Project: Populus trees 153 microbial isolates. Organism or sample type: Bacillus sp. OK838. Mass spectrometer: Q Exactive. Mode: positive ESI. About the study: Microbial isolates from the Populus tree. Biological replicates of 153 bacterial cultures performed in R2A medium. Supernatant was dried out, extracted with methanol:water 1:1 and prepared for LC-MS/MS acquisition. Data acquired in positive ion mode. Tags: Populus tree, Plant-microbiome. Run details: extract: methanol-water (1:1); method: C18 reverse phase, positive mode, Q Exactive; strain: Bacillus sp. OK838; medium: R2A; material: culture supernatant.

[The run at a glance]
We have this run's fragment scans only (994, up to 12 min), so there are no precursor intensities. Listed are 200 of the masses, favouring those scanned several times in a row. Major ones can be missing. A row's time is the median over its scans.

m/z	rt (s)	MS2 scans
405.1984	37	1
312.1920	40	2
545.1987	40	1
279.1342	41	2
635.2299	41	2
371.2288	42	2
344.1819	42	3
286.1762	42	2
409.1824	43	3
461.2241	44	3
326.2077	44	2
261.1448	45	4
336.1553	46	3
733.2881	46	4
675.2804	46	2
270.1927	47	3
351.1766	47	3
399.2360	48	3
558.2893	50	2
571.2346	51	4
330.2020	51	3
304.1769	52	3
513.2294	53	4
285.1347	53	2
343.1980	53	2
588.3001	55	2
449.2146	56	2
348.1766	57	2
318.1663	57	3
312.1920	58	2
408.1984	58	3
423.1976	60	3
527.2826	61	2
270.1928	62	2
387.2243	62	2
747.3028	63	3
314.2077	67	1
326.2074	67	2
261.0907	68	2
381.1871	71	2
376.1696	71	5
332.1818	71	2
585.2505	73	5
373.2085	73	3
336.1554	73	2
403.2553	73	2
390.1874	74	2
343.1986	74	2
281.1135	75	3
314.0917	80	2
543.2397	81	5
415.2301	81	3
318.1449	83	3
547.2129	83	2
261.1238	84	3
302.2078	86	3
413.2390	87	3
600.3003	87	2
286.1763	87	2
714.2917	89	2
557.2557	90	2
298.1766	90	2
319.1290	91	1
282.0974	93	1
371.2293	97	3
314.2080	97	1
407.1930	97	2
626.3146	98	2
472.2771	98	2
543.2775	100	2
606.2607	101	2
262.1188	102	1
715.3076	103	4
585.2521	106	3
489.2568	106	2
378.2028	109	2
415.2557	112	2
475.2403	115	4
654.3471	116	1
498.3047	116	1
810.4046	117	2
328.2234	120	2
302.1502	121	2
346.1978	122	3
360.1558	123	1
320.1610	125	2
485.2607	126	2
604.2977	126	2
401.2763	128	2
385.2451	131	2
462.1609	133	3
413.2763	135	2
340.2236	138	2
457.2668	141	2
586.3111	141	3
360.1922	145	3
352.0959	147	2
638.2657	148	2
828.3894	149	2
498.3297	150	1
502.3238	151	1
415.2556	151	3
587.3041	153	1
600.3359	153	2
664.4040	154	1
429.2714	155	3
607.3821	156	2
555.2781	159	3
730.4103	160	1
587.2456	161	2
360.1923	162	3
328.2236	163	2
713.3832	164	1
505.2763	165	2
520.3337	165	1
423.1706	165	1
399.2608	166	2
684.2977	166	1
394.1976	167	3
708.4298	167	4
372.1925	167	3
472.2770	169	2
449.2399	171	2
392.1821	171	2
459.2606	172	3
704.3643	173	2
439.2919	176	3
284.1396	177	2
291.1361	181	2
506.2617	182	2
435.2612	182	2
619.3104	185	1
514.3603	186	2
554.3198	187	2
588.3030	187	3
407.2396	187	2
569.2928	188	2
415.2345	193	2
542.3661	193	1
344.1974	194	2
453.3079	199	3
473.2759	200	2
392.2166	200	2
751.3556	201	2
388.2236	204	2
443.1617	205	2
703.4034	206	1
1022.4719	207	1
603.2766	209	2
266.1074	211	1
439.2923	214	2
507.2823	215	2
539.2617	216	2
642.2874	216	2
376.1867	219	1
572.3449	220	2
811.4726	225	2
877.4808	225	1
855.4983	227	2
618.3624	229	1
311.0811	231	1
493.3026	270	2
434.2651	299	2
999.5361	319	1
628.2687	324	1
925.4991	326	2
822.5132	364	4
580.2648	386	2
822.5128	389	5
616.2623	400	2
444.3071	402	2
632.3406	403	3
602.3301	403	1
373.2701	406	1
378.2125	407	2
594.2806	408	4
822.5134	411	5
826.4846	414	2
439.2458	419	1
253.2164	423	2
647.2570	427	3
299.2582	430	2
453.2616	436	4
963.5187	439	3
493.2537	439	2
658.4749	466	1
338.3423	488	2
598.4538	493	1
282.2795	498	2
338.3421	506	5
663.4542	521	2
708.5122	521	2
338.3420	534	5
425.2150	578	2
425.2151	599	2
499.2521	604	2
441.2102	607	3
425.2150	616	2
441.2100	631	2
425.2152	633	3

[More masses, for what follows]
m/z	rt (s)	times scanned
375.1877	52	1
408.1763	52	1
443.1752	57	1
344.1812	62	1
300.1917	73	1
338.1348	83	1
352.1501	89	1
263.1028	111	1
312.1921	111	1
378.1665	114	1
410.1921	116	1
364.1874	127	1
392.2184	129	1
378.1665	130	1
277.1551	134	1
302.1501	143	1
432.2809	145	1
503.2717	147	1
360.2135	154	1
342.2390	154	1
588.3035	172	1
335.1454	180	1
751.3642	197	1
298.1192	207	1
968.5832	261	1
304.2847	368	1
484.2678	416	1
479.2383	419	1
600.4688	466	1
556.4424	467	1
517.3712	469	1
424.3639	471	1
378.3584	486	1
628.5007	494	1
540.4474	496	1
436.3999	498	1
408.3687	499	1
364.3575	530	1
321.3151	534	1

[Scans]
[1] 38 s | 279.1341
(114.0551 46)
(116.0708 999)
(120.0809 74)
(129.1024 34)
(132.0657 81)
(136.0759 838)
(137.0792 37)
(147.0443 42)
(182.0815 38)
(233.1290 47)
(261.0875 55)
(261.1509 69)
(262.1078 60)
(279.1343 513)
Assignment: Level 3: C14H18N2O4 | [M+H]+ | tyrosyl-proline or isomer | NC(Cc1ccc(O)cc1)C(=O)N1CCCC1C(=O)O.
Peak assignments: m/z 114.0551 C5H8NO2+ (loss of C9H11NO2); m/z 116.0708 C5H10NO2+ (loss of C9H9NO2); m/z 136.0759 C8H10NO+ (loss of C6H9NO3); m/z 147.0443 C9H7O2+ (loss of C5H12N2O2); m/z 262.1078 C14H16NO4+ (loss of NH3); m/z 279.1343 C14H19N2O4+ precursor

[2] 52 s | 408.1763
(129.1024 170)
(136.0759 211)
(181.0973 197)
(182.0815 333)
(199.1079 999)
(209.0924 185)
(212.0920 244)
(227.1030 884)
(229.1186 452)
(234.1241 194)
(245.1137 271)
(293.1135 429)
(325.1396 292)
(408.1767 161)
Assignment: Tentatively Pro-Glu-Tyr, O=C(O)CCC(NC(=O)C1CCCN1)C(=O)NC(Cc1ccc(O)cc1)C(=O)O or a related isomer (C19H25N3O7, [M+H]+). Estimated probability 0.51.
Peak assignments: m/z 136.0759 C8H10NO+; m/z 181.0973 C9H13N2O2+; m/z 182.0815 C9H12NO3+; m/z 199.1079 C9H15N2O3+; m/z 209.0924 C10H13N2O3+ (loss of C9H13NO4); m/z 212.0920 C10H14NO4+ (loss of C9H12N2O3); m/z 227.1030 C10H15N2O4+ (loss of C9H11NO3); m/z 229.1186 C10H17N2O4+ (loss of C9H9NO3); m/z 234.1241 C12H16N3O2+ (loss of C7H10O5); m/z 245.1137 C10H17N2O5+ (loss of C9H9NO2); m/z 293.1135 C14H17N2O5+ (loss of C5H9NO2); m/z 325.1396 C15H21N2O6+ (loss of C4H5NO); m/z 408.1767 C19H26N3O7+ precursor
Candidates for C19H25N3O7 [M+H]+, with the chance of each: Pro-Glu-Tyr, O=C(O)CCC(NC(=O)C1CCCN1)C(=O)NC(Cc1ccc(O)cc1)C(=O)O 0.27; other 0.73

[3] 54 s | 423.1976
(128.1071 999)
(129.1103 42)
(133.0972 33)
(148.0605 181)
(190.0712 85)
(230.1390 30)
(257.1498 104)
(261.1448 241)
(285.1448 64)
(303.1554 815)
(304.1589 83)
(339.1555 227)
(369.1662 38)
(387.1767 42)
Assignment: Tentatively N-Fructosyl isoleucylglutamate, CCC(C)C(NCC1(O)OCC(O)C(O)C1O)C(=O)NC(CCC(=O)O)C(=O)O or a related isomer (C17H30N2O10, [M+H]+). Estimated probability 0.52.
Peak assignments: m/z 128.1071 C7H14NO+; m/z 148.0605 C5H10NO4+; m/z 190.0712 C7H12NO5+; m/z 257.1498 C12H21N2O4+ (loss of C5H10O6); m/z 261.1448 C11H21N2O5+ (loss of C6H10O5); m/z 285.1448 C13H21N2O5+ (loss of C4H10O5); m/z 303.1554 C13H23N2O6+ (loss of C4H8O4); m/z 339.1555 C16H23N2O6+; m/z 387.1767 C17H27N2O8+ (loss of 2 H2O)

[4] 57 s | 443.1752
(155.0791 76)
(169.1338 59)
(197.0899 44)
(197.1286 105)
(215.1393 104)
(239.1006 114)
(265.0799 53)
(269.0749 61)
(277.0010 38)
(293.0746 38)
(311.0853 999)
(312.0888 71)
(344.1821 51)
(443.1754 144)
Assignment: [M+Na]+ of C16H28N4O9; probably Schizokinen, CC(=O)N(O)CCCNC(=O)CC(O)(CC(=O)NCCCN(O)C(C)=O)C(=O)O or a near isomer. Estimated probability 0.81.
Peak assignments: m/z 155.0791 C5H12N2NaO2+; m/z 169.1338 C9H17N2O+; m/z 197.0899 C7H14N2NaO3+; m/z 197.1286 C10H17N2O2+; m/z 215.1393 C10H19N2O3+; m/z 239.1006 C9H16N2NaO4+; m/z 265.0799 C10H14N2NaO5+ (loss of C6H14N2O4); m/z 269.0749 C9H14N2NaO6+ (loss of C7H14N2O3); m/z 311.0853 C11H16N2NaO7+ (loss of C5H12N2O2); m/z 344.1821 C15H26N3O6+ (loss of CH2NNaO3); m/z 443.1754 C16H28N4NaO9+ precursor
Candidates for C16H28N4O9 [M+Na]+, with the chance of each: Schizokinen, CC(=O)N(O)CCCNC(=O)CC(O)(CC(=O)NCCCN(O)C(C)=O)C(=O)O 0.16; other 0.84

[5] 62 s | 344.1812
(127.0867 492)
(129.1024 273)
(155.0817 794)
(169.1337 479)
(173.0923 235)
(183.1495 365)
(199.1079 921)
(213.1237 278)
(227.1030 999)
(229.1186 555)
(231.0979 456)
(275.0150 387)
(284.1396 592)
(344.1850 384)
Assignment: Tentatively Pro-Glu-Val, CC(C)C(NC(=O)C(CCC(=O)O)NC(=O)C1CCCN1)C(=O)O or a related isomer (C15H25N3O6, [M+H]+). Estimated probability 0.50.
Peak assignments: m/z 127.0867 C6H11N2O+; m/z 155.0817 C7H11N2O2+ (loss of C8H15NO4); m/z 169.1337 C9H17N2O+ (loss of C6H9NO5); m/z 173.0923 C7H13N2O3+ (loss of C8H13NO3); m/z 183.1495 C10H19N2O+ (loss of C5H7NO5); m/z 199.1079 C9H15N2O3+ (loss of C6H11NO3); m/z 213.1237 C10H17N2O3+ (loss of C5H9NO3); m/z 227.1030 C10H15N2O4+ (loss of C5H11NO2); m/z 229.1186 C10H17N2O4+ (loss of C5H9NO2); m/z 231.0979 C9H15N2O5+ (loss of C6H11NO); m/z 344.1850 C15H26N3O6+ precursor

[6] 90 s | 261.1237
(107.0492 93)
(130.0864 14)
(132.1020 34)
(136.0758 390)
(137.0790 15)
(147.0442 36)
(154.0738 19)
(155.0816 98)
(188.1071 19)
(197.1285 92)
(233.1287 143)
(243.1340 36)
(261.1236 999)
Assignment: Level 3: C14H16N2O3 | [M+H]+ | cyclo(tyrosyl-prolyl) or isomer | O=C1C(Cc2ccc(O)cc2)N=C(O)C2CCCN12.
Peak assignments: m/z 107.0492 C7H7O+ (loss of C7H10N2O2); m/z 136.0758 C8H10NO+ (loss of C6H7NO2); m/z 147.0442 C9H7O2+ (loss of C5H10N2O); m/z 155.0816 C7H11N2O2+ (loss of C7H6O); m/z 188.1071 C12H14NO+ (loss of C2H3NO2); m/z 233.1287 C13H17N2O2+ (loss of CO); m/z 261.1236 C14H17N2O3+ precursor

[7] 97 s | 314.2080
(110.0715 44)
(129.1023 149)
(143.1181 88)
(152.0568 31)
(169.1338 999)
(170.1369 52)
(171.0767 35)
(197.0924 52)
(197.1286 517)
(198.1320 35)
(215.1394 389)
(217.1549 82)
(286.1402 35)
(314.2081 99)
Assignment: [M+H]+ of C15H27N3O4; probably Pro-Val-Val, CC(C)C(NC(=O)C(NC(=O)C1CCCN1)C(C)C)C(=O)O or a near isomer. Estimated probability 0.75.
Peak assignments: m/z 110.0715 C5H8N3+; m/z 143.1181 C7H15N2O+ (loss of C8H13NO3); m/z 169.1338 C9H17N2O+ (loss of C6H11NO3); m/z 197.0924 C9H13N2O3+ (loss of C6H15NO); m/z 197.1286 C10H17N2O2+ (loss of C5H11NO2); m/z 215.1394 C10H19N2O3+ (loss of C5H9NO); m/z 217.1549 C10H21N2O3+ (loss of C5H7NO); m/z 314.2081 C15H28N3O4+ precursor

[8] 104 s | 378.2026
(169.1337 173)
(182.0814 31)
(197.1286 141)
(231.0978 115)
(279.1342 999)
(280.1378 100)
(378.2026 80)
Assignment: Tentatively Val-Pro-Tyr, CC(C)C(N)C(=O)N1CCCC1C(=O)NC(Cc1ccc(O)cc1)C(=O)O or a related isomer (C19H27N3O5, [M+H]+). Estimated probability 0.66. Likely class: Carboxylic acids and derivatives.
Peak assignments: m/z 169.1337 C9H17N2O+; m/z 197.1286 C10H17N2O2+ (loss of C9H11NO3); m/z 231.0978 C9H15N2O5+ (loss of C10H13N); m/z 279.1342 C14H19N2O4+ (loss of C5H9NO); m/z 378.2026 C19H28N3O5+ precursor

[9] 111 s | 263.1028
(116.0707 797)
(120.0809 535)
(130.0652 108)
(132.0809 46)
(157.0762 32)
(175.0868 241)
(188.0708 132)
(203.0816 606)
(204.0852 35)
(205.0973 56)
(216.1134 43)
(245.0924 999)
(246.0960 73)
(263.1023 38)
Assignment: Tentatively O=C(O)CC1NC(=O)C(Cc2ccccc2)NC1=O or a related isomer (C13H14N2O4, [M+H]+). Estimated probability 0.65.
Peak assignments: m/z 116.0707 C5H10NO2+ (loss of C8H5NO2); m/z 130.0652 C9H8N+ (loss of C4H7NO4); m/z 132.0809 C9H10N+ (loss of C4H5NO4); m/z 175.0868 C10H11N2O+ (loss of C3H4O3); m/z 188.0708 C11H10NO2+ (loss of C2H5NO2); m/z 203.0816 C11H11N2O2+ (loss of C2H4O2); m/z 205.0973 C11H13N2O2+ (loss of C2H2O2); m/z 245.0924 C13H13N2O3+ (loss of H2O); m/z 263.1023 C13H15N2O4+ precursor

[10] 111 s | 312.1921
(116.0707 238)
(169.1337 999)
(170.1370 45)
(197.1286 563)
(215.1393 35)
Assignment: Tentatively Pro-Val-Pro, CC(C)C(NC(=O)C1CCCN1)C(=O)N1CCCC1C(=O)O or a related isomer (C15H25N3O4, [M+H]+). Estimated probability 0.52.
Peak assignments: m/z 116.0707 C5H10NO2+ (loss of C10H16N2O2); m/z 169.1337 C9H17N2O+ (loss of C6H9NO3); m/z 197.1286 C10H17N2O2+ (loss of C5H9NO2)
Candidates for C15H25N3O4 [M+H]+, with the chance of each: Pro-Val-Pro, CC(C)C(NC(=O)C1CCCN1)C(=O)N1CCCC1C(=O)O 0.30; Val-pro-pro, CC(C)C(N)C(=O)N1CCCC1C(=O)N1CCCC1C(=O)O 0.11; other 0.59

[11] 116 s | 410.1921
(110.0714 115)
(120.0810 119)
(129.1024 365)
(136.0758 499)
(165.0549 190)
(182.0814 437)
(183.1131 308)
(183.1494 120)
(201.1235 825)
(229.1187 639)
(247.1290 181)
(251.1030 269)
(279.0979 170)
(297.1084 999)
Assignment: Tentatively Ile-Asp-Tyr, CCC(C)C(N)C(=O)NC(CC(=O)O)C(=O)NC(Cc1ccc(O)cc1)C(=O)O or a related isomer (C19H27N3O7, [M+H]+). Estimated probability 0.51.
Peak assignments: m/z 110.0714 C5H8N3+; m/z 136.0758 C8H10NO+; m/z 165.0549 C9H9O3+; m/z 182.0814 C9H12NO3+; m/z 183.1131 C9H15N2O2+; m/z 183.1494 C10H19N2O+; m/z 201.1235 C9H17N2O3+; m/z 229.1187 C10H17N2O4+ (loss of C9H11NO3); m/z 247.1290 C10H19N2O5+ (loss of C9H9NO2); m/z 251.1030 C12H15N2O4+ (loss of C7H13NO3); m/z 279.0979 C13H15N2O5+ (loss of C6H13NO2); m/z 297.1084 C13H17N2O6+ (loss of C6H11NO)

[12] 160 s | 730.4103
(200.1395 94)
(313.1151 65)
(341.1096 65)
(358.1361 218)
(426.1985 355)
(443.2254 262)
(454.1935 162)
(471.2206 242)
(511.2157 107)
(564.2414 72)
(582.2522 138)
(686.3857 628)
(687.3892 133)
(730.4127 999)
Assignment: [M+Na]+ of C34H57N7O9; probably CC(C)C(NC(=O)C(NC(=O)C1CCCN1C(=O)C(N)C(C)O)C(C)C)C(=O)NC(C(=O)N1CCCC1C(=O)N1CCCC1C(=O)O)C(C)C or a near isomer. This ion alone may not settle the call. Estimated probability 0.71.
Peak assignments: m/z 200.1395 C9H18N3O2+; m/z 341.1096 C13H17N4O7+; m/z 358.1361 C13H20N5O7+; m/z 426.1985 C18H28N5O7+; m/z 454.1935 C19H28N5O8+; m/z 730.4127 C34H57N7NaO9+ precursor

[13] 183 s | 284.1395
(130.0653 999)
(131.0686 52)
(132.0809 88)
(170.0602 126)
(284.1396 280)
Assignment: Level 2: cyclo(L-Trp-L-Pro) | C16H17N3O2 | [M+H]+ | O=C1NC(Cc2c[nH]c3ccccc23)C(=O)N2CCCC12.
Peak assignments: m/z 130.0653 C9H8N+ indolylmethyl (quinolinium); m/z 132.0809 C9H10N+ (loss of C7H8N2O2); m/z 170.0602 C11H8NO+ (loss of C5H10N2O); m/z 284.1396 C16H18N3O2+ precursor

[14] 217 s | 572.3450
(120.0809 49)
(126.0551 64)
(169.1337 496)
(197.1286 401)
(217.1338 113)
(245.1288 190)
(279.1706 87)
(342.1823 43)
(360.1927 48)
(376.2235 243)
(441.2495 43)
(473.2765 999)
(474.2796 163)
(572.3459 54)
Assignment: Tentatively CC(C)CC(NC(=O)C(Cc1ccccc1)NC(=O)C1CCCN1C(=O)C1CCCN1C(=O)C(N)C(C)C)C(=O)O or a related isomer (C30H45N5O6, [M+H]+). Estimated probability 0.56.
Peak assignments: m/z 126.0551 C6H8NO2+; m/z 169.1337 C9H17N2O+; m/z 197.1286 C10H17N2O2+; m/z 217.1338 C13H17N2O+; m/z 245.1288 C14H17N2O2+; m/z 279.1706 C15H23N2O3+; m/z 342.1823 C19H24N3O3+; m/z 360.1927 C19H26N3O4+; m/z 376.2235 C20H30N3O4+ (loss of C10H16N2O2); m/z 441.2495 C24H33N4O4+ (loss of C6H13NO2); m/z 473.2765 C25H37N4O5+ (loss of C5H9NO); m/z 572.3459 C30H46N5O6+ precursor

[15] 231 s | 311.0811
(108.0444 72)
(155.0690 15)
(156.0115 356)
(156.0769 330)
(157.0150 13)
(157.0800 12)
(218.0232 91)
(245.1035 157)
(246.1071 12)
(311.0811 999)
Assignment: [M+H]+ of Sulfadimethoxine (C12H14N4O4S); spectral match. COc1cc(NS(=O)(=O)c2ccc(N)cc2)nc(OC)n1 No standard was run, so an isomer is possible.
Peak assignments: m/z 108.0444 C6H6NO+; m/z 156.0115 C6H6NO2S+ (loss of C6H9N3O2); m/z 156.0769 C6H10N3O2+ (loss of C6H5NO2S); m/z 218.0232 C6H8N3O4S+ (loss of C6H7N); m/z 245.1035 C12H13N4O2+ (loss of H2O2S); m/z 311.0811 C12H15N4O4S+ precursor

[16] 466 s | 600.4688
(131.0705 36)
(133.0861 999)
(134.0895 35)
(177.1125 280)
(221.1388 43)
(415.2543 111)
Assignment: [M+NH4]+ of C30H62O10; probably Polidocanol, CCCCCCCCCCCCOCCOCCOCCOCCOCCOCCOCCOCCOCCO or a near isomer. Estimated probability 0.76.
Peak assignments: m/z 133.0861 C6H13O3+; m/z 177.1125 C8H17O4+; m/z 221.1388 C10H21O5+; m/z 415.2543 C18H39O10+ (loss of C12H27N)

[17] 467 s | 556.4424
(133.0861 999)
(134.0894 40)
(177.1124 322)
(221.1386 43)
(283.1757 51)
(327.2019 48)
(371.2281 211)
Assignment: Tentatively Octaethylene glycol monododecyl ether, CCCCCCCCCCCCOCCOCCOCCOCCOCCOCCOCCOCCO or a related isomer (C28H58O9, [M+NH4]+). Estimated probability 0.68. Likely class: Organooxygen compounds.
Peak assignments: m/z 133.0861 C6H13O3+; m/z 177.1124 C8H17O4+; m/z 221.1386 C10H21O5+; m/z 283.1757 C12H27O7+; m/z 327.2019 C14H31O8+; m/z 371.2281 C16H35O9+ (loss of C12H27N)

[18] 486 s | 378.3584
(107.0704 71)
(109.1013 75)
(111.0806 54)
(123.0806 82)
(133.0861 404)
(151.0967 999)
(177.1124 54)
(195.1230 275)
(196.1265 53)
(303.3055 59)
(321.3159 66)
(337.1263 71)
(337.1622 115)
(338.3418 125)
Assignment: Tentatively 2-[2-(2-pentadecoxyethoxy)ethoxy]ethanol, CCCCCCCCCCCCCCCOCCOCCOCCO or a related isomer (C21H44O4, [M+NH4]+). Estimated probability 0.54.
Peak assignments: m/z 107.0704 C4H11O3+; m/z 109.1013 C8H13+; m/z 111.0806 C7H11O+; m/z 123.0806 C8H11O+; m/z 151.0967 C6H15O4+

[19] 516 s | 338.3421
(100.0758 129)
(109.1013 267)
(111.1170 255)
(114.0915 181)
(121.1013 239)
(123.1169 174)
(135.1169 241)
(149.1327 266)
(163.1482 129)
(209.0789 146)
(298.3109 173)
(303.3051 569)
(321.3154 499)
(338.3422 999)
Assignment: C22H43NO, [M+H]+: FA 22:1 amide or an isomer (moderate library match). Double-bond position and branching are not determined.
Peak assignments: m/z 109.1013 C8H13+; m/z 111.1170 C8H15+; m/z 114.0915 C6H12NO+; m/z 121.1013 C9H13+; m/z 123.1169 C9H15+; m/z 135.1169 C10H15+; m/z 149.1327 C11H17+; m/z 163.1482 C12H19+; m/z 303.3051 C22H39+ (loss of H2O + NH3); m/z 321.3154 C22H41O+ (loss of NH3); m/z 338.3422 C22H44NO+ precursor

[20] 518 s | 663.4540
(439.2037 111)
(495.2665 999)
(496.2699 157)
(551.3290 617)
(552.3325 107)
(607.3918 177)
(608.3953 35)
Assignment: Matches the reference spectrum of Tris(2,4-di-tert-butylphenyl)phosphate. Formula C42H63O4P, ion [M+H]+, structure c1cc(OP(=O)(Oc2ccc(C(C)(C)C)cc2C(C)(C)C)Oc2ccc(C(C)(C)C)cc2C(C)(C)C)c(C(C)(C)C)cc1C(C)(C)C. No standard was run, so an isomer is possible.
Peak assignments: m/z 439.2037 C26H32O4P+; m/z 495.2665 C30H40O4P+ (loss of C12H24); m/z 551.3290 C34H48O4P+ (loss of C8H16); m/z 607.3918 C38H56O4P+ (loss of C4H8)

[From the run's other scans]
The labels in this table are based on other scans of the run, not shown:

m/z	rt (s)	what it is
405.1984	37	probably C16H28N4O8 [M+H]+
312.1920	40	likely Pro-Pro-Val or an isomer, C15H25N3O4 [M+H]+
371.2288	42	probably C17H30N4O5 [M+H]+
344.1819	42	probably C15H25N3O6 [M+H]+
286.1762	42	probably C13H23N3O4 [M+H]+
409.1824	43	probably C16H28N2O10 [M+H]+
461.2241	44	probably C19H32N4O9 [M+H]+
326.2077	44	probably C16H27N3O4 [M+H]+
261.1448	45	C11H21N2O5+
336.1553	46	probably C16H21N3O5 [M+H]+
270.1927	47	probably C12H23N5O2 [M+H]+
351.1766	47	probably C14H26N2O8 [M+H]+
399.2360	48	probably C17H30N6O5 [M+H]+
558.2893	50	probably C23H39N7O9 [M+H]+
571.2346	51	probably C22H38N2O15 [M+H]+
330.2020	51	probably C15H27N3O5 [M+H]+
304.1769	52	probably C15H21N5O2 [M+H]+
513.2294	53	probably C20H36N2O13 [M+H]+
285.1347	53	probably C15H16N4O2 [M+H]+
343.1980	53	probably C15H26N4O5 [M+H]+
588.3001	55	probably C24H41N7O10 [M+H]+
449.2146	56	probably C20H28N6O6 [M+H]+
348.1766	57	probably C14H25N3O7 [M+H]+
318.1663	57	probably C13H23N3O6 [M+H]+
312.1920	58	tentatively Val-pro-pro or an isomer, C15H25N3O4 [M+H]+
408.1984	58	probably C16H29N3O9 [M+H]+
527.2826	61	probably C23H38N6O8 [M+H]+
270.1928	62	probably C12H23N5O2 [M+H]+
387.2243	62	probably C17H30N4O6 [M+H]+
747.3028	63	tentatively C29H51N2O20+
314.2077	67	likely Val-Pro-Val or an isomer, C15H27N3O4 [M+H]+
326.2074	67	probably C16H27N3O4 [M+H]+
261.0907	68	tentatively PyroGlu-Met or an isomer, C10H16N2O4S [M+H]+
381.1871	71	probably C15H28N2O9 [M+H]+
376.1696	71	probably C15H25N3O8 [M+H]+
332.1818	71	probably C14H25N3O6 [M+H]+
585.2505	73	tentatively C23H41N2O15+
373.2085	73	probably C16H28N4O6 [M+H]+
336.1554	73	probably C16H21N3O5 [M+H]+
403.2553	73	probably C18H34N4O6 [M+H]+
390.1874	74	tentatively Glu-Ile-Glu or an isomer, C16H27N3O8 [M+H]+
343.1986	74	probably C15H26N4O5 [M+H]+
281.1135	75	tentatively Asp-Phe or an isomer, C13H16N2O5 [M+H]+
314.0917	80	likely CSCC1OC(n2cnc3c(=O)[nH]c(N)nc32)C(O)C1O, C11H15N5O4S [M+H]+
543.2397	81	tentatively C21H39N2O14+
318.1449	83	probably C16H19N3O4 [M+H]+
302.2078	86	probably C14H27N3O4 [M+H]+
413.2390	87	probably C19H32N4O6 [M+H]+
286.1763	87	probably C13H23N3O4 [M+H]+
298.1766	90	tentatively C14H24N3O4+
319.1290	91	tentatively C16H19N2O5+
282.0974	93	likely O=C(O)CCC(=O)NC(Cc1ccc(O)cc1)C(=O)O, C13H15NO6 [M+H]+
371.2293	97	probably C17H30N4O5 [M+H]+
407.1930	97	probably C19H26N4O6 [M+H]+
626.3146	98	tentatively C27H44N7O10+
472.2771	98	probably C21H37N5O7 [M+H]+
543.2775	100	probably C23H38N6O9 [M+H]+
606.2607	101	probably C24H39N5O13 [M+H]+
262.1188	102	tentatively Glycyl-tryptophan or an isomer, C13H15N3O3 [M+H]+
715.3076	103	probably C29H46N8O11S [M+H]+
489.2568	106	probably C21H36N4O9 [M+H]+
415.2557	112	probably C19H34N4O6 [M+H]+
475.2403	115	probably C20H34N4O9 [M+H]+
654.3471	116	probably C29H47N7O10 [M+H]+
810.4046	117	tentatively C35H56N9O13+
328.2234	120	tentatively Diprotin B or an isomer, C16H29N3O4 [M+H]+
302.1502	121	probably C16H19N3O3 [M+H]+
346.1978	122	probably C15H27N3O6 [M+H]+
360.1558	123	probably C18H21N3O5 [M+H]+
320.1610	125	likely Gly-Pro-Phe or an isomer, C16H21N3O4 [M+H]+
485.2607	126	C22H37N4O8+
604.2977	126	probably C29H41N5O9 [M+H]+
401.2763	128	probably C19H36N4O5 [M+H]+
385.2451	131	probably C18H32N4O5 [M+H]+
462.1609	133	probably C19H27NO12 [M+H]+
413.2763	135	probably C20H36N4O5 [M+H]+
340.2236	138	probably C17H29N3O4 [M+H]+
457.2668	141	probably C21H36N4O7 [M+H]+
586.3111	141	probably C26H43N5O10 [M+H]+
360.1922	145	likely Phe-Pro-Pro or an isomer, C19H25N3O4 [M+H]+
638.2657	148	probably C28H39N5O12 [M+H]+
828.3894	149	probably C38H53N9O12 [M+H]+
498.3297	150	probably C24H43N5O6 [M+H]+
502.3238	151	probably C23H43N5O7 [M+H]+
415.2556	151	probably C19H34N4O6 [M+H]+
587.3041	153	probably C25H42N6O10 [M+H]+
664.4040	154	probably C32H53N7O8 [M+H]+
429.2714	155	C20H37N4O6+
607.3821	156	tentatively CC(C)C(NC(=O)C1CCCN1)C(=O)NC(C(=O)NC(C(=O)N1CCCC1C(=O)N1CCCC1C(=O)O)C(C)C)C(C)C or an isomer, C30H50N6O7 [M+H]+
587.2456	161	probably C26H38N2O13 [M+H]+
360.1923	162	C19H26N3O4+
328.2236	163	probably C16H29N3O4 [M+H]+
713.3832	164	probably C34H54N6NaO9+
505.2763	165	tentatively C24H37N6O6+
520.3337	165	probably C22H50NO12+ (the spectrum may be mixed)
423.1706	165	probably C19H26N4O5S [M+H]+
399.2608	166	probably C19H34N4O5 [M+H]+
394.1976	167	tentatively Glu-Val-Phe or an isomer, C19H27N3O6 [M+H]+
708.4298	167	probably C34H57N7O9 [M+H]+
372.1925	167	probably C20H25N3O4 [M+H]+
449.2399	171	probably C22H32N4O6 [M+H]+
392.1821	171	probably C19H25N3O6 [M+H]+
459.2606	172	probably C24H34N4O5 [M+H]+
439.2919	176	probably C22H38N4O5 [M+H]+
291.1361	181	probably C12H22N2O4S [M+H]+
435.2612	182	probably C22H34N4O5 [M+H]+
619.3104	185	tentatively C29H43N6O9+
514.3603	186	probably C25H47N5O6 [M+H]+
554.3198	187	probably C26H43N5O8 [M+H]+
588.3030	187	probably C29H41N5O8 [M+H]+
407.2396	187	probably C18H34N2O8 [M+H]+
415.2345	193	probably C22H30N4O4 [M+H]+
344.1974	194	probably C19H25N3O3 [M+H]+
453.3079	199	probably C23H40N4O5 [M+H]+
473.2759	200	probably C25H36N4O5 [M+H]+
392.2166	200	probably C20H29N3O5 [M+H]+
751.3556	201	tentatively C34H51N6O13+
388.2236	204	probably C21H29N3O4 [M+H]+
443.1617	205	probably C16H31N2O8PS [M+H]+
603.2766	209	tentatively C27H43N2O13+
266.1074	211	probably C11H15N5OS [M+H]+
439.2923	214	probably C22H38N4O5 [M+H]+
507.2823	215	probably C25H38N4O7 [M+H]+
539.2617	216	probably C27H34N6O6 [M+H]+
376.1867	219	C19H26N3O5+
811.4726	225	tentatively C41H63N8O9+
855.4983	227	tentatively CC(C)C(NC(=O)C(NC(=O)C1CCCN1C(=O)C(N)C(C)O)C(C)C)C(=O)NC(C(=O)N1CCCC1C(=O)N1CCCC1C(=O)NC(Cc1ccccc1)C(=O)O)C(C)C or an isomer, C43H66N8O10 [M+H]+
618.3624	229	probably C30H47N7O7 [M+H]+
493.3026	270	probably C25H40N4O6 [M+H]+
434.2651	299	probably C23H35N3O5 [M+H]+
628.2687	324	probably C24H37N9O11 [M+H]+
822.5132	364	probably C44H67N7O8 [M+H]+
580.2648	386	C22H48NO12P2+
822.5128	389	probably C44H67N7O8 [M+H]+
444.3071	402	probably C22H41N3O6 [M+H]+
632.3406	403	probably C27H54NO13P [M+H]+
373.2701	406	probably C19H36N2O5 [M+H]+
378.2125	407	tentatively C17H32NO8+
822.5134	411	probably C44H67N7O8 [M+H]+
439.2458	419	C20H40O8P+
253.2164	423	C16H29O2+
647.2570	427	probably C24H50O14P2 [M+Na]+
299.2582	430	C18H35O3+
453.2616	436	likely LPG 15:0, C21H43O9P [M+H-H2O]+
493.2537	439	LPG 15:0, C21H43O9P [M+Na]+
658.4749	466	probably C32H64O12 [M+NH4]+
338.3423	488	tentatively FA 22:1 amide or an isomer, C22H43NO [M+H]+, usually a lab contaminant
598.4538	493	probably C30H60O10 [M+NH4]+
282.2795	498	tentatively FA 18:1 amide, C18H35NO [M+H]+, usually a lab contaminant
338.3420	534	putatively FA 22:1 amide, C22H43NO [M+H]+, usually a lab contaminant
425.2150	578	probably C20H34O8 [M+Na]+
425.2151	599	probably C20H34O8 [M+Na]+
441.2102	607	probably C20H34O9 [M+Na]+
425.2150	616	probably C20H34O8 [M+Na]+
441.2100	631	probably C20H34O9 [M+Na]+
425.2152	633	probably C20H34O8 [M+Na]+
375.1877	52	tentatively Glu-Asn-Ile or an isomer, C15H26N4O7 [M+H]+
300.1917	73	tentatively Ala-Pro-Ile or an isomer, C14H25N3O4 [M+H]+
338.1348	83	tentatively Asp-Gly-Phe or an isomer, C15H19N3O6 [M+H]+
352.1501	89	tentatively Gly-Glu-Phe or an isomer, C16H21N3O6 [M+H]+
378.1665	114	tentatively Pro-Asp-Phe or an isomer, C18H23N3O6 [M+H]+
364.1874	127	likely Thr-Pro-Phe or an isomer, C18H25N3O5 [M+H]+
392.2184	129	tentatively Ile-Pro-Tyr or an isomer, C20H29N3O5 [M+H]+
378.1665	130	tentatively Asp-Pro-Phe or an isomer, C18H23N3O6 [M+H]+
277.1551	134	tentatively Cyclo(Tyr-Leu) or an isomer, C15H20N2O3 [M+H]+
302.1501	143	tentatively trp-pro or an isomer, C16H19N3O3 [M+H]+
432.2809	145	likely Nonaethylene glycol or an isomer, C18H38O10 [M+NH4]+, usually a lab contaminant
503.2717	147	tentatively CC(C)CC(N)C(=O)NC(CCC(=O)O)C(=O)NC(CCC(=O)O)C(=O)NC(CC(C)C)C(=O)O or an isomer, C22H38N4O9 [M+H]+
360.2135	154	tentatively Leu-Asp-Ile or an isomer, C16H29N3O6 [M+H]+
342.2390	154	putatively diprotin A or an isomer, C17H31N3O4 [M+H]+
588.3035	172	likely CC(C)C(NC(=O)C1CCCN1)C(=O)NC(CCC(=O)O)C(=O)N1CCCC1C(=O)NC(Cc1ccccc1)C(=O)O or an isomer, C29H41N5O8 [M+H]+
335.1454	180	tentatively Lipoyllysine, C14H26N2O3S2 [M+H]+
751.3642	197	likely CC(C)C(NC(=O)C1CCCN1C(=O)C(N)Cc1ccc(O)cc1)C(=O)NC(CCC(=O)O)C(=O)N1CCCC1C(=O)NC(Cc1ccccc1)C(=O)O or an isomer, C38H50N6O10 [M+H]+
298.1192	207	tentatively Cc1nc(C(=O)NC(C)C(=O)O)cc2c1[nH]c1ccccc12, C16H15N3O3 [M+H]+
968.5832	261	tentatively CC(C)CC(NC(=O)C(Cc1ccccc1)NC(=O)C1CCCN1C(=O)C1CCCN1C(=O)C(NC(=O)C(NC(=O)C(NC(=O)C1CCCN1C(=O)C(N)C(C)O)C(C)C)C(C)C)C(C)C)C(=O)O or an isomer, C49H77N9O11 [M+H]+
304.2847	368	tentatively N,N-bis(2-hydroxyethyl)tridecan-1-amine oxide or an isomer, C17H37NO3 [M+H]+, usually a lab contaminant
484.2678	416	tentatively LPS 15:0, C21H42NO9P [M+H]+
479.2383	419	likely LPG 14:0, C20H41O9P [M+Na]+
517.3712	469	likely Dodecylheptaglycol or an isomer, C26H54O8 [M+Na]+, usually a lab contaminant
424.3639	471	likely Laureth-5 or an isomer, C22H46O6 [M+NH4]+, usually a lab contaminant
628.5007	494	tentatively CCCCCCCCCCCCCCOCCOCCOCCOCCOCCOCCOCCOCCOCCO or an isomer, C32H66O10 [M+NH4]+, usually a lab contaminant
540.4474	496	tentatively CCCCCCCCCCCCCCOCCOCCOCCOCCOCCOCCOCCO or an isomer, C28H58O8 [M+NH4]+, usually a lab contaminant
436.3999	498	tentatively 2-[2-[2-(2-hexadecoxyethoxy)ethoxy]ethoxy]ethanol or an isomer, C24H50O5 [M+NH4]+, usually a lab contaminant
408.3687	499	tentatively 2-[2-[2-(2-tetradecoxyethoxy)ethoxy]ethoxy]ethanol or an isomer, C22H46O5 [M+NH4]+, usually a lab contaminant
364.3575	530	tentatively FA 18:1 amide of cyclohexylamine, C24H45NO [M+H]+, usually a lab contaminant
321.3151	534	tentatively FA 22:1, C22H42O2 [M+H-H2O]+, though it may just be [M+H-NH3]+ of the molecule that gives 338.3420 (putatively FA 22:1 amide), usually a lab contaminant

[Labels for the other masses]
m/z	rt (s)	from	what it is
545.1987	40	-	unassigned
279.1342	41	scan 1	tentatively tyrosyl-proline or an isomer, C14H18N2O4 [M+H]+
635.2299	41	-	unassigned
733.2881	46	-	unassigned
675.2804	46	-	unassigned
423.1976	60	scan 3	tentatively N-Fructosyl isoleucylglutamate or an isomer, C17H30N2O10 [M+H]+
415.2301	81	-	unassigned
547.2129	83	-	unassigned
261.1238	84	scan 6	tentatively cyclo(tyrosyl-prolyl) or an isomer, C14H16N2O3 [M+H]+
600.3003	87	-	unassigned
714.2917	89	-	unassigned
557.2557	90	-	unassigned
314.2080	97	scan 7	likely Pro-Val-Val or an isomer, C15H27N3O4 [M+H]+
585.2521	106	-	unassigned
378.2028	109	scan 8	tentatively Val-Pro-Tyr or an isomer, C19H27N3O5 [M+H]+
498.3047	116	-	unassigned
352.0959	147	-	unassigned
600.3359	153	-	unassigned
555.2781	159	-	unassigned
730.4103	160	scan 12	likely CC(C)C(NC(=O)C(NC(=O)C1CCCN1C(=O)C(N)C(C)O)C(C)C)C(=O)NC(C(=O)N1CCCC1C(=O)N1CCCC1C(=O)O)C(C)C or an isomer, C34H57N7O9 [M+Na]+
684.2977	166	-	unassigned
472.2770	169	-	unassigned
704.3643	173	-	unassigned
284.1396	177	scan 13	putatively cyclo(L-Trp-L-Pro), C16H17N3O2 [M+H]+
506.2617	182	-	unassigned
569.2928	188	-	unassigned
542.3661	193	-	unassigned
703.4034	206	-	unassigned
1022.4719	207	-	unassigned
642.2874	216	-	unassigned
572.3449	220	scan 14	tentatively CC(C)CC(NC(=O)C(Cc1ccccc1)NC(=O)C1CCCN1C(=O)C1CCCN1C(=O)C(N)C(C)C)C(=O)O or an isomer, C30H45N5O6 [M+H]+
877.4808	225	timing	probably [M+Na]+ of the molecule that gives 855.4983 (C43H66N8O10)
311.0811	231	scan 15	putatively Sulfadimethoxine, C12H14N4O4S [M+H]+, often an added standard
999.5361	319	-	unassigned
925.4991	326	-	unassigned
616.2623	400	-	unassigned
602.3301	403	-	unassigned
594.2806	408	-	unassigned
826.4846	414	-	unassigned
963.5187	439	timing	probably [2M+Na]+ of the molecule that gives 493.2537 (LPG 15:0)
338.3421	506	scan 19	tentatively FA 22:1 amide or an isomer, C22H43NO [M+H]+, usually a lab contaminant
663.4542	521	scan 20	putatively Tris(2,4-di-tert-butylphenyl)phosphate, C42H63O4P [M+H]+, usually a lab contaminant
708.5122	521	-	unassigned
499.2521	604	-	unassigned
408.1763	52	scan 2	tentatively Pro-Glu-Tyr or an isomer, C19H25N3O7 [M+H]+
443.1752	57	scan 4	likely Schizokinen or an isomer, C16H28N4O9 [M+Na]+
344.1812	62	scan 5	tentatively Pro-Glu-Val or an isomer, C15H25N3O6 [M+H]+
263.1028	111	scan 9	tentatively O=C(O)CC1NC(=O)C(Cc2ccccc2)NC1=O or an isomer, C13H14N2O4 [M+H]+
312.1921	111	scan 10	tentatively Pro-Val-Pro or an isomer, C15H25N3O4 [M+H]+
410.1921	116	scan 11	tentatively Ile-Asp-Tyr or an isomer, C19H27N3O7 [M+H]+
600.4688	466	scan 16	likely Polidocanol or an isomer, C30H62O10 [M+NH4]+, usually a lab contaminant
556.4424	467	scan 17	tentatively Octaethylene glycol monododecyl ether or an isomer, C28H58O9 [M+NH4]+, usually a lab contaminant
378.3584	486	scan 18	tentatively 2-[2-(2-pentadecoxyethoxy)ethoxy]ethanol or an isomer, C21H44O4 [M+NH4]+, usually a lab contaminant

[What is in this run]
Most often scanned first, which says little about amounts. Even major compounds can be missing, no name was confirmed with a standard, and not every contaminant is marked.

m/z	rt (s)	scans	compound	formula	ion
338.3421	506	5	tentatively FA 22:1 amide or an isomer, usually a lab contaminant	C22H43NO	[M+H]+
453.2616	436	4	likely LPG 15:0	C21H43O9P	[M+H-H2O]+
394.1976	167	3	tentatively Glu-Val-Phe or an isomer	C19H27N3O6	[M+H]+
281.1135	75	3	tentatively Asp-Phe or an isomer	C13H16N2O5	[M+H]+
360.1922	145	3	likely Phe-Pro-Pro or an isomer	C19H25N3O4	[M+H]+
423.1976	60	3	tentatively N-Fructosyl isoleucylglutamate or an isomer	C17H30N2O10	[M+H]+
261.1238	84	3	tentatively cyclo(tyrosyl-prolyl) or an isomer	C14H16N2O3	[M+H]+
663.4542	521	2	putatively Tris(2,4-di-tert-butylphenyl)phosphate, usually a lab contaminant	C42H63O4P	[M+H]+
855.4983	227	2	tentatively CC(C)C(NC(=O)C(NC(=O)C1CCCN1C(=O)C(N)C(C)O)C(C)C)C(=O)NC(C(=O)N1CCCC1C(=O)N1CCCC1C(=O)NC(Cc1ccccc1)C(=O)O)C(C)C or an isomer	C43H66N8O10	[M+H]+
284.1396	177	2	putatively cyclo(L-Trp-L-Pro)	C16H17N3O2	[M+H]+
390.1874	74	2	tentatively Glu-Ile-Glu or an isomer	C16H27N3O8	[M+H]+
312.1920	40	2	likely Pro-Pro-Val or an isomer	C15H25N3O4	[M+H]+
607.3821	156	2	tentatively CC(C)C(NC(=O)C1CCCN1)C(=O)NC(C(=O)NC(C(=O)N1CCCC1C(=O)N1CCCC1C(=O)O)C(C)C)C(C)C or an isomer	C30H50N6O7	[M+H]+
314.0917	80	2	likely CSCC1OC(n2cnc3c(=O)[nH]c(N)nc32)C(O)C1O	C11H15N5O4S	[M+H]+
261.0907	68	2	tentatively PyroGlu-Met or an isomer	C10H16N2O4S	[M+H]+
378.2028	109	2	tentatively Val-Pro-Tyr or an isomer	C19H27N3O5	[M+H]+
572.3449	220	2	tentatively CC(C)CC(NC(=O)C(Cc1ccccc1)NC(=O)C1CCCN1C(=O)C1CCCN1C(=O)C(N)C(C)C)C(=O)O or an isomer	C30H45N5O6	[M+H]+
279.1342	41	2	tentatively tyrosyl-proline or an isomer	C14H18N2O4	[M+H]+
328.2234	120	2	tentatively Diprotin B or an isomer	C16H29N3O4	[M+H]+
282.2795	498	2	tentatively FA 18:1 amide, usually a lab contaminant	C18H35NO	[M+H]+
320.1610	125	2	likely Gly-Pro-Phe or an isomer	C16H21N3O4	[M+H]+
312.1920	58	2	tentatively Val-pro-pro or an isomer	C15H25N3O4	[M+H]+
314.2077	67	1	likely Val-Pro-Val or an isomer	C15H27N3O4	[M+H]+
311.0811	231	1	putatively Sulfadimethoxine, often an added standard	C12H14N4O4S	[M+H]+
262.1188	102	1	tentatively Glycyl-tryptophan or an isomer	C13H15N3O3	[M+H]+
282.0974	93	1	likely O=C(O)CCC(=O)NC(Cc1ccc(O)cc1)C(=O)O	C13H15NO6	[M+H]+
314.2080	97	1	likely Pro-Val-Val or an isomer	C15H27N3O4	[M+H]+
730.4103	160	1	likely CC(C)C(NC(=O)C(NC(=O)C1CCCN1C(=O)C(N)C(C)O)C(C)C)C(=O)NC(C(=O)N1CCCC1C(=O)N1CCCC1C(=O)O)C(C)C or an isomer	C34H57N7O9	[M+Na]+
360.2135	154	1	tentatively Leu-Asp-Ile or an isomer	C16H29N3O6	[M+H]+
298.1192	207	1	tentatively Cc1nc(C(=O)NC(C)C(=O)O)cc2c1[nH]c1ccccc12	C16H15N3O3	[M+H]+
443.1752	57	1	likely Schizokinen or an isomer	C16H28N4O9	[M+Na]+
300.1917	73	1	tentatively Ala-Pro-Ile or an isomer	C14H25N3O4	[M+H]+
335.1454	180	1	tentatively Lipoyllysine	C14H26N2O3S2	[M+H]+
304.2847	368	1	tentatively N,N-bis(2-hydroxyethyl)tridecan-1-amine oxide or an isomer, usually a lab contaminant	C17H37NO3	[M+H]+
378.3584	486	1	tentatively 2-[2-(2-pentadecoxyethoxy)ethoxy]ethanol or an isomer, usually a lab contaminant	C21H44O4	[M+NH4]+
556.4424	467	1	tentatively Octaethylene glycol monododecyl ether or an isomer, usually a lab contaminant	C28H58O9	[M+NH4]+
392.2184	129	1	tentatively Ile-Pro-Tyr or an isomer	C20H29N3O5	[M+H]+
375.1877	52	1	tentatively Glu-Asn-Ile or an isomer	C15H26N4O7	[M+H]+
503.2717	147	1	tentatively CC(C)CC(N)C(=O)NC(CCC(=O)O)C(=O)NC(CCC(=O)O)C(=O)NC(CC(C)C)C(=O)O or an isomer	C22H38N4O9	[M+H]+
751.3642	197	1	likely CC(C)C(NC(=O)C1CCCN1C(=O)C(N)Cc1ccc(O)cc1)C(=O)NC(CCC(=O)O)C(=O)N1CCCC1C(=O)NC(Cc1ccccc1)C(=O)O or an isomer	C38H50N6O10	[M+H]+
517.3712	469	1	likely Dodecylheptaglycol or an isomer, usually a lab contaminant	C26H54O8	[M+Na]+
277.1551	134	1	tentatively Cyclo(Tyr-Leu) or an isomer	C15H20N2O3	[M+H]+
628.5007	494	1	tentatively CCCCCCCCCCCCCCOCCOCCOCCOCCOCCOCCOCCOCCOCCO or an isomer, usually a lab contaminant	C32H66O10	[M+NH4]+
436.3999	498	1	tentatively 2-[2-[2-(2-hexadecoxyethoxy)ethoxy]ethoxy]ethanol or an isomer, usually a lab contaminant	C24H50O5	[M+NH4]+
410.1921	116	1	tentatively Ile-Asp-Tyr or an isomer	C19H27N3O7	[M+H]+
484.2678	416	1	tentatively LPS 15:0	C21H42NO9P	[M+H]+
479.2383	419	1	likely LPG 14:0	C20H41O9P	[M+Na]+
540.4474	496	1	tentatively CCCCCCCCCCCCCCOCCOCCOCCOCCOCCOCCOCCO or an isomer, usually a lab contaminant	C28H58O8	[M+NH4]+
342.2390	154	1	putatively diprotin A or an isomer	C17H31N3O4	[M+H]+
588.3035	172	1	likely CC(C)C(NC(=O)C1CCCN1)C(=O)NC(CCC(=O)O)C(=O)N1CCCC1C(=O)NC(Cc1ccccc1)C(=O)O or an isomer	C29H41N5O8	[M+H]+
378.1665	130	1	tentatively Asp-Pro-Phe or an isomer	C18H23N3O6	[M+H]+
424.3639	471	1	likely Laureth-5 or an isomer, usually a lab contaminant	C22H46O6	[M+NH4]+
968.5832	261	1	tentatively CC(C)CC(NC(=O)C(Cc1ccccc1)NC(=O)C1CCCN1C(=O)C1CCCN1C(=O)C(NC(=O)C(NC(=O)C(NC(=O)C1CCCN1C(=O)C(N)C(C)O)C(C)C)C(C)C)C(C)C)C(=O)O or an isomer	C49H77N9O11	[M+H]+
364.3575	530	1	tentatively FA 18:1 amide of cyclohexylamine, usually a lab contaminant	C24H45NO	[M+H]+
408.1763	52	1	tentatively Pro-Glu-Tyr or an isomer	C19H25N3O7	[M+H]+
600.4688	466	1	likely Polidocanol or an isomer, usually a lab contaminant	C30H62O10	[M+NH4]+
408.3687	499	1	tentatively 2-[2-[2-(2-tetradecoxyethoxy)ethoxy]ethoxy]ethanol or an isomer, usually a lab contaminant	C22H46O5	[M+NH4]+
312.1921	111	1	tentatively Pro-Val-Pro or an isomer	C15H25N3O4	[M+H]+
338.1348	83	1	tentatively Asp-Gly-Phe or an isomer	C15H19N3O6	[M+H]+
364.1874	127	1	likely Thr-Pro-Phe or an isomer	C18H25N3O5	[M+H]+
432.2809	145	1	likely Nonaethylene glycol or an isomer, usually a lab contaminant	C18H38O10	[M+NH4]+
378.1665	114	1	tentatively Pro-Asp-Phe or an isomer	C18H23N3O6	[M+H]+
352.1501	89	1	tentatively Gly-Glu-Phe or an isomer	C16H21N3O6	[M+H]+
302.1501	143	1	tentatively trp-pro or an isomer	C16H19N3O3	[M+H]+
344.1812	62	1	tentatively Pro-Glu-Val or an isomer	C15H25N3O6	[M+H]+
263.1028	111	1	tentatively O=C(O)CC1NC(=O)C(Cc2ccccc2)NC1=O or an isomer	C13H14N2O4	[M+H]+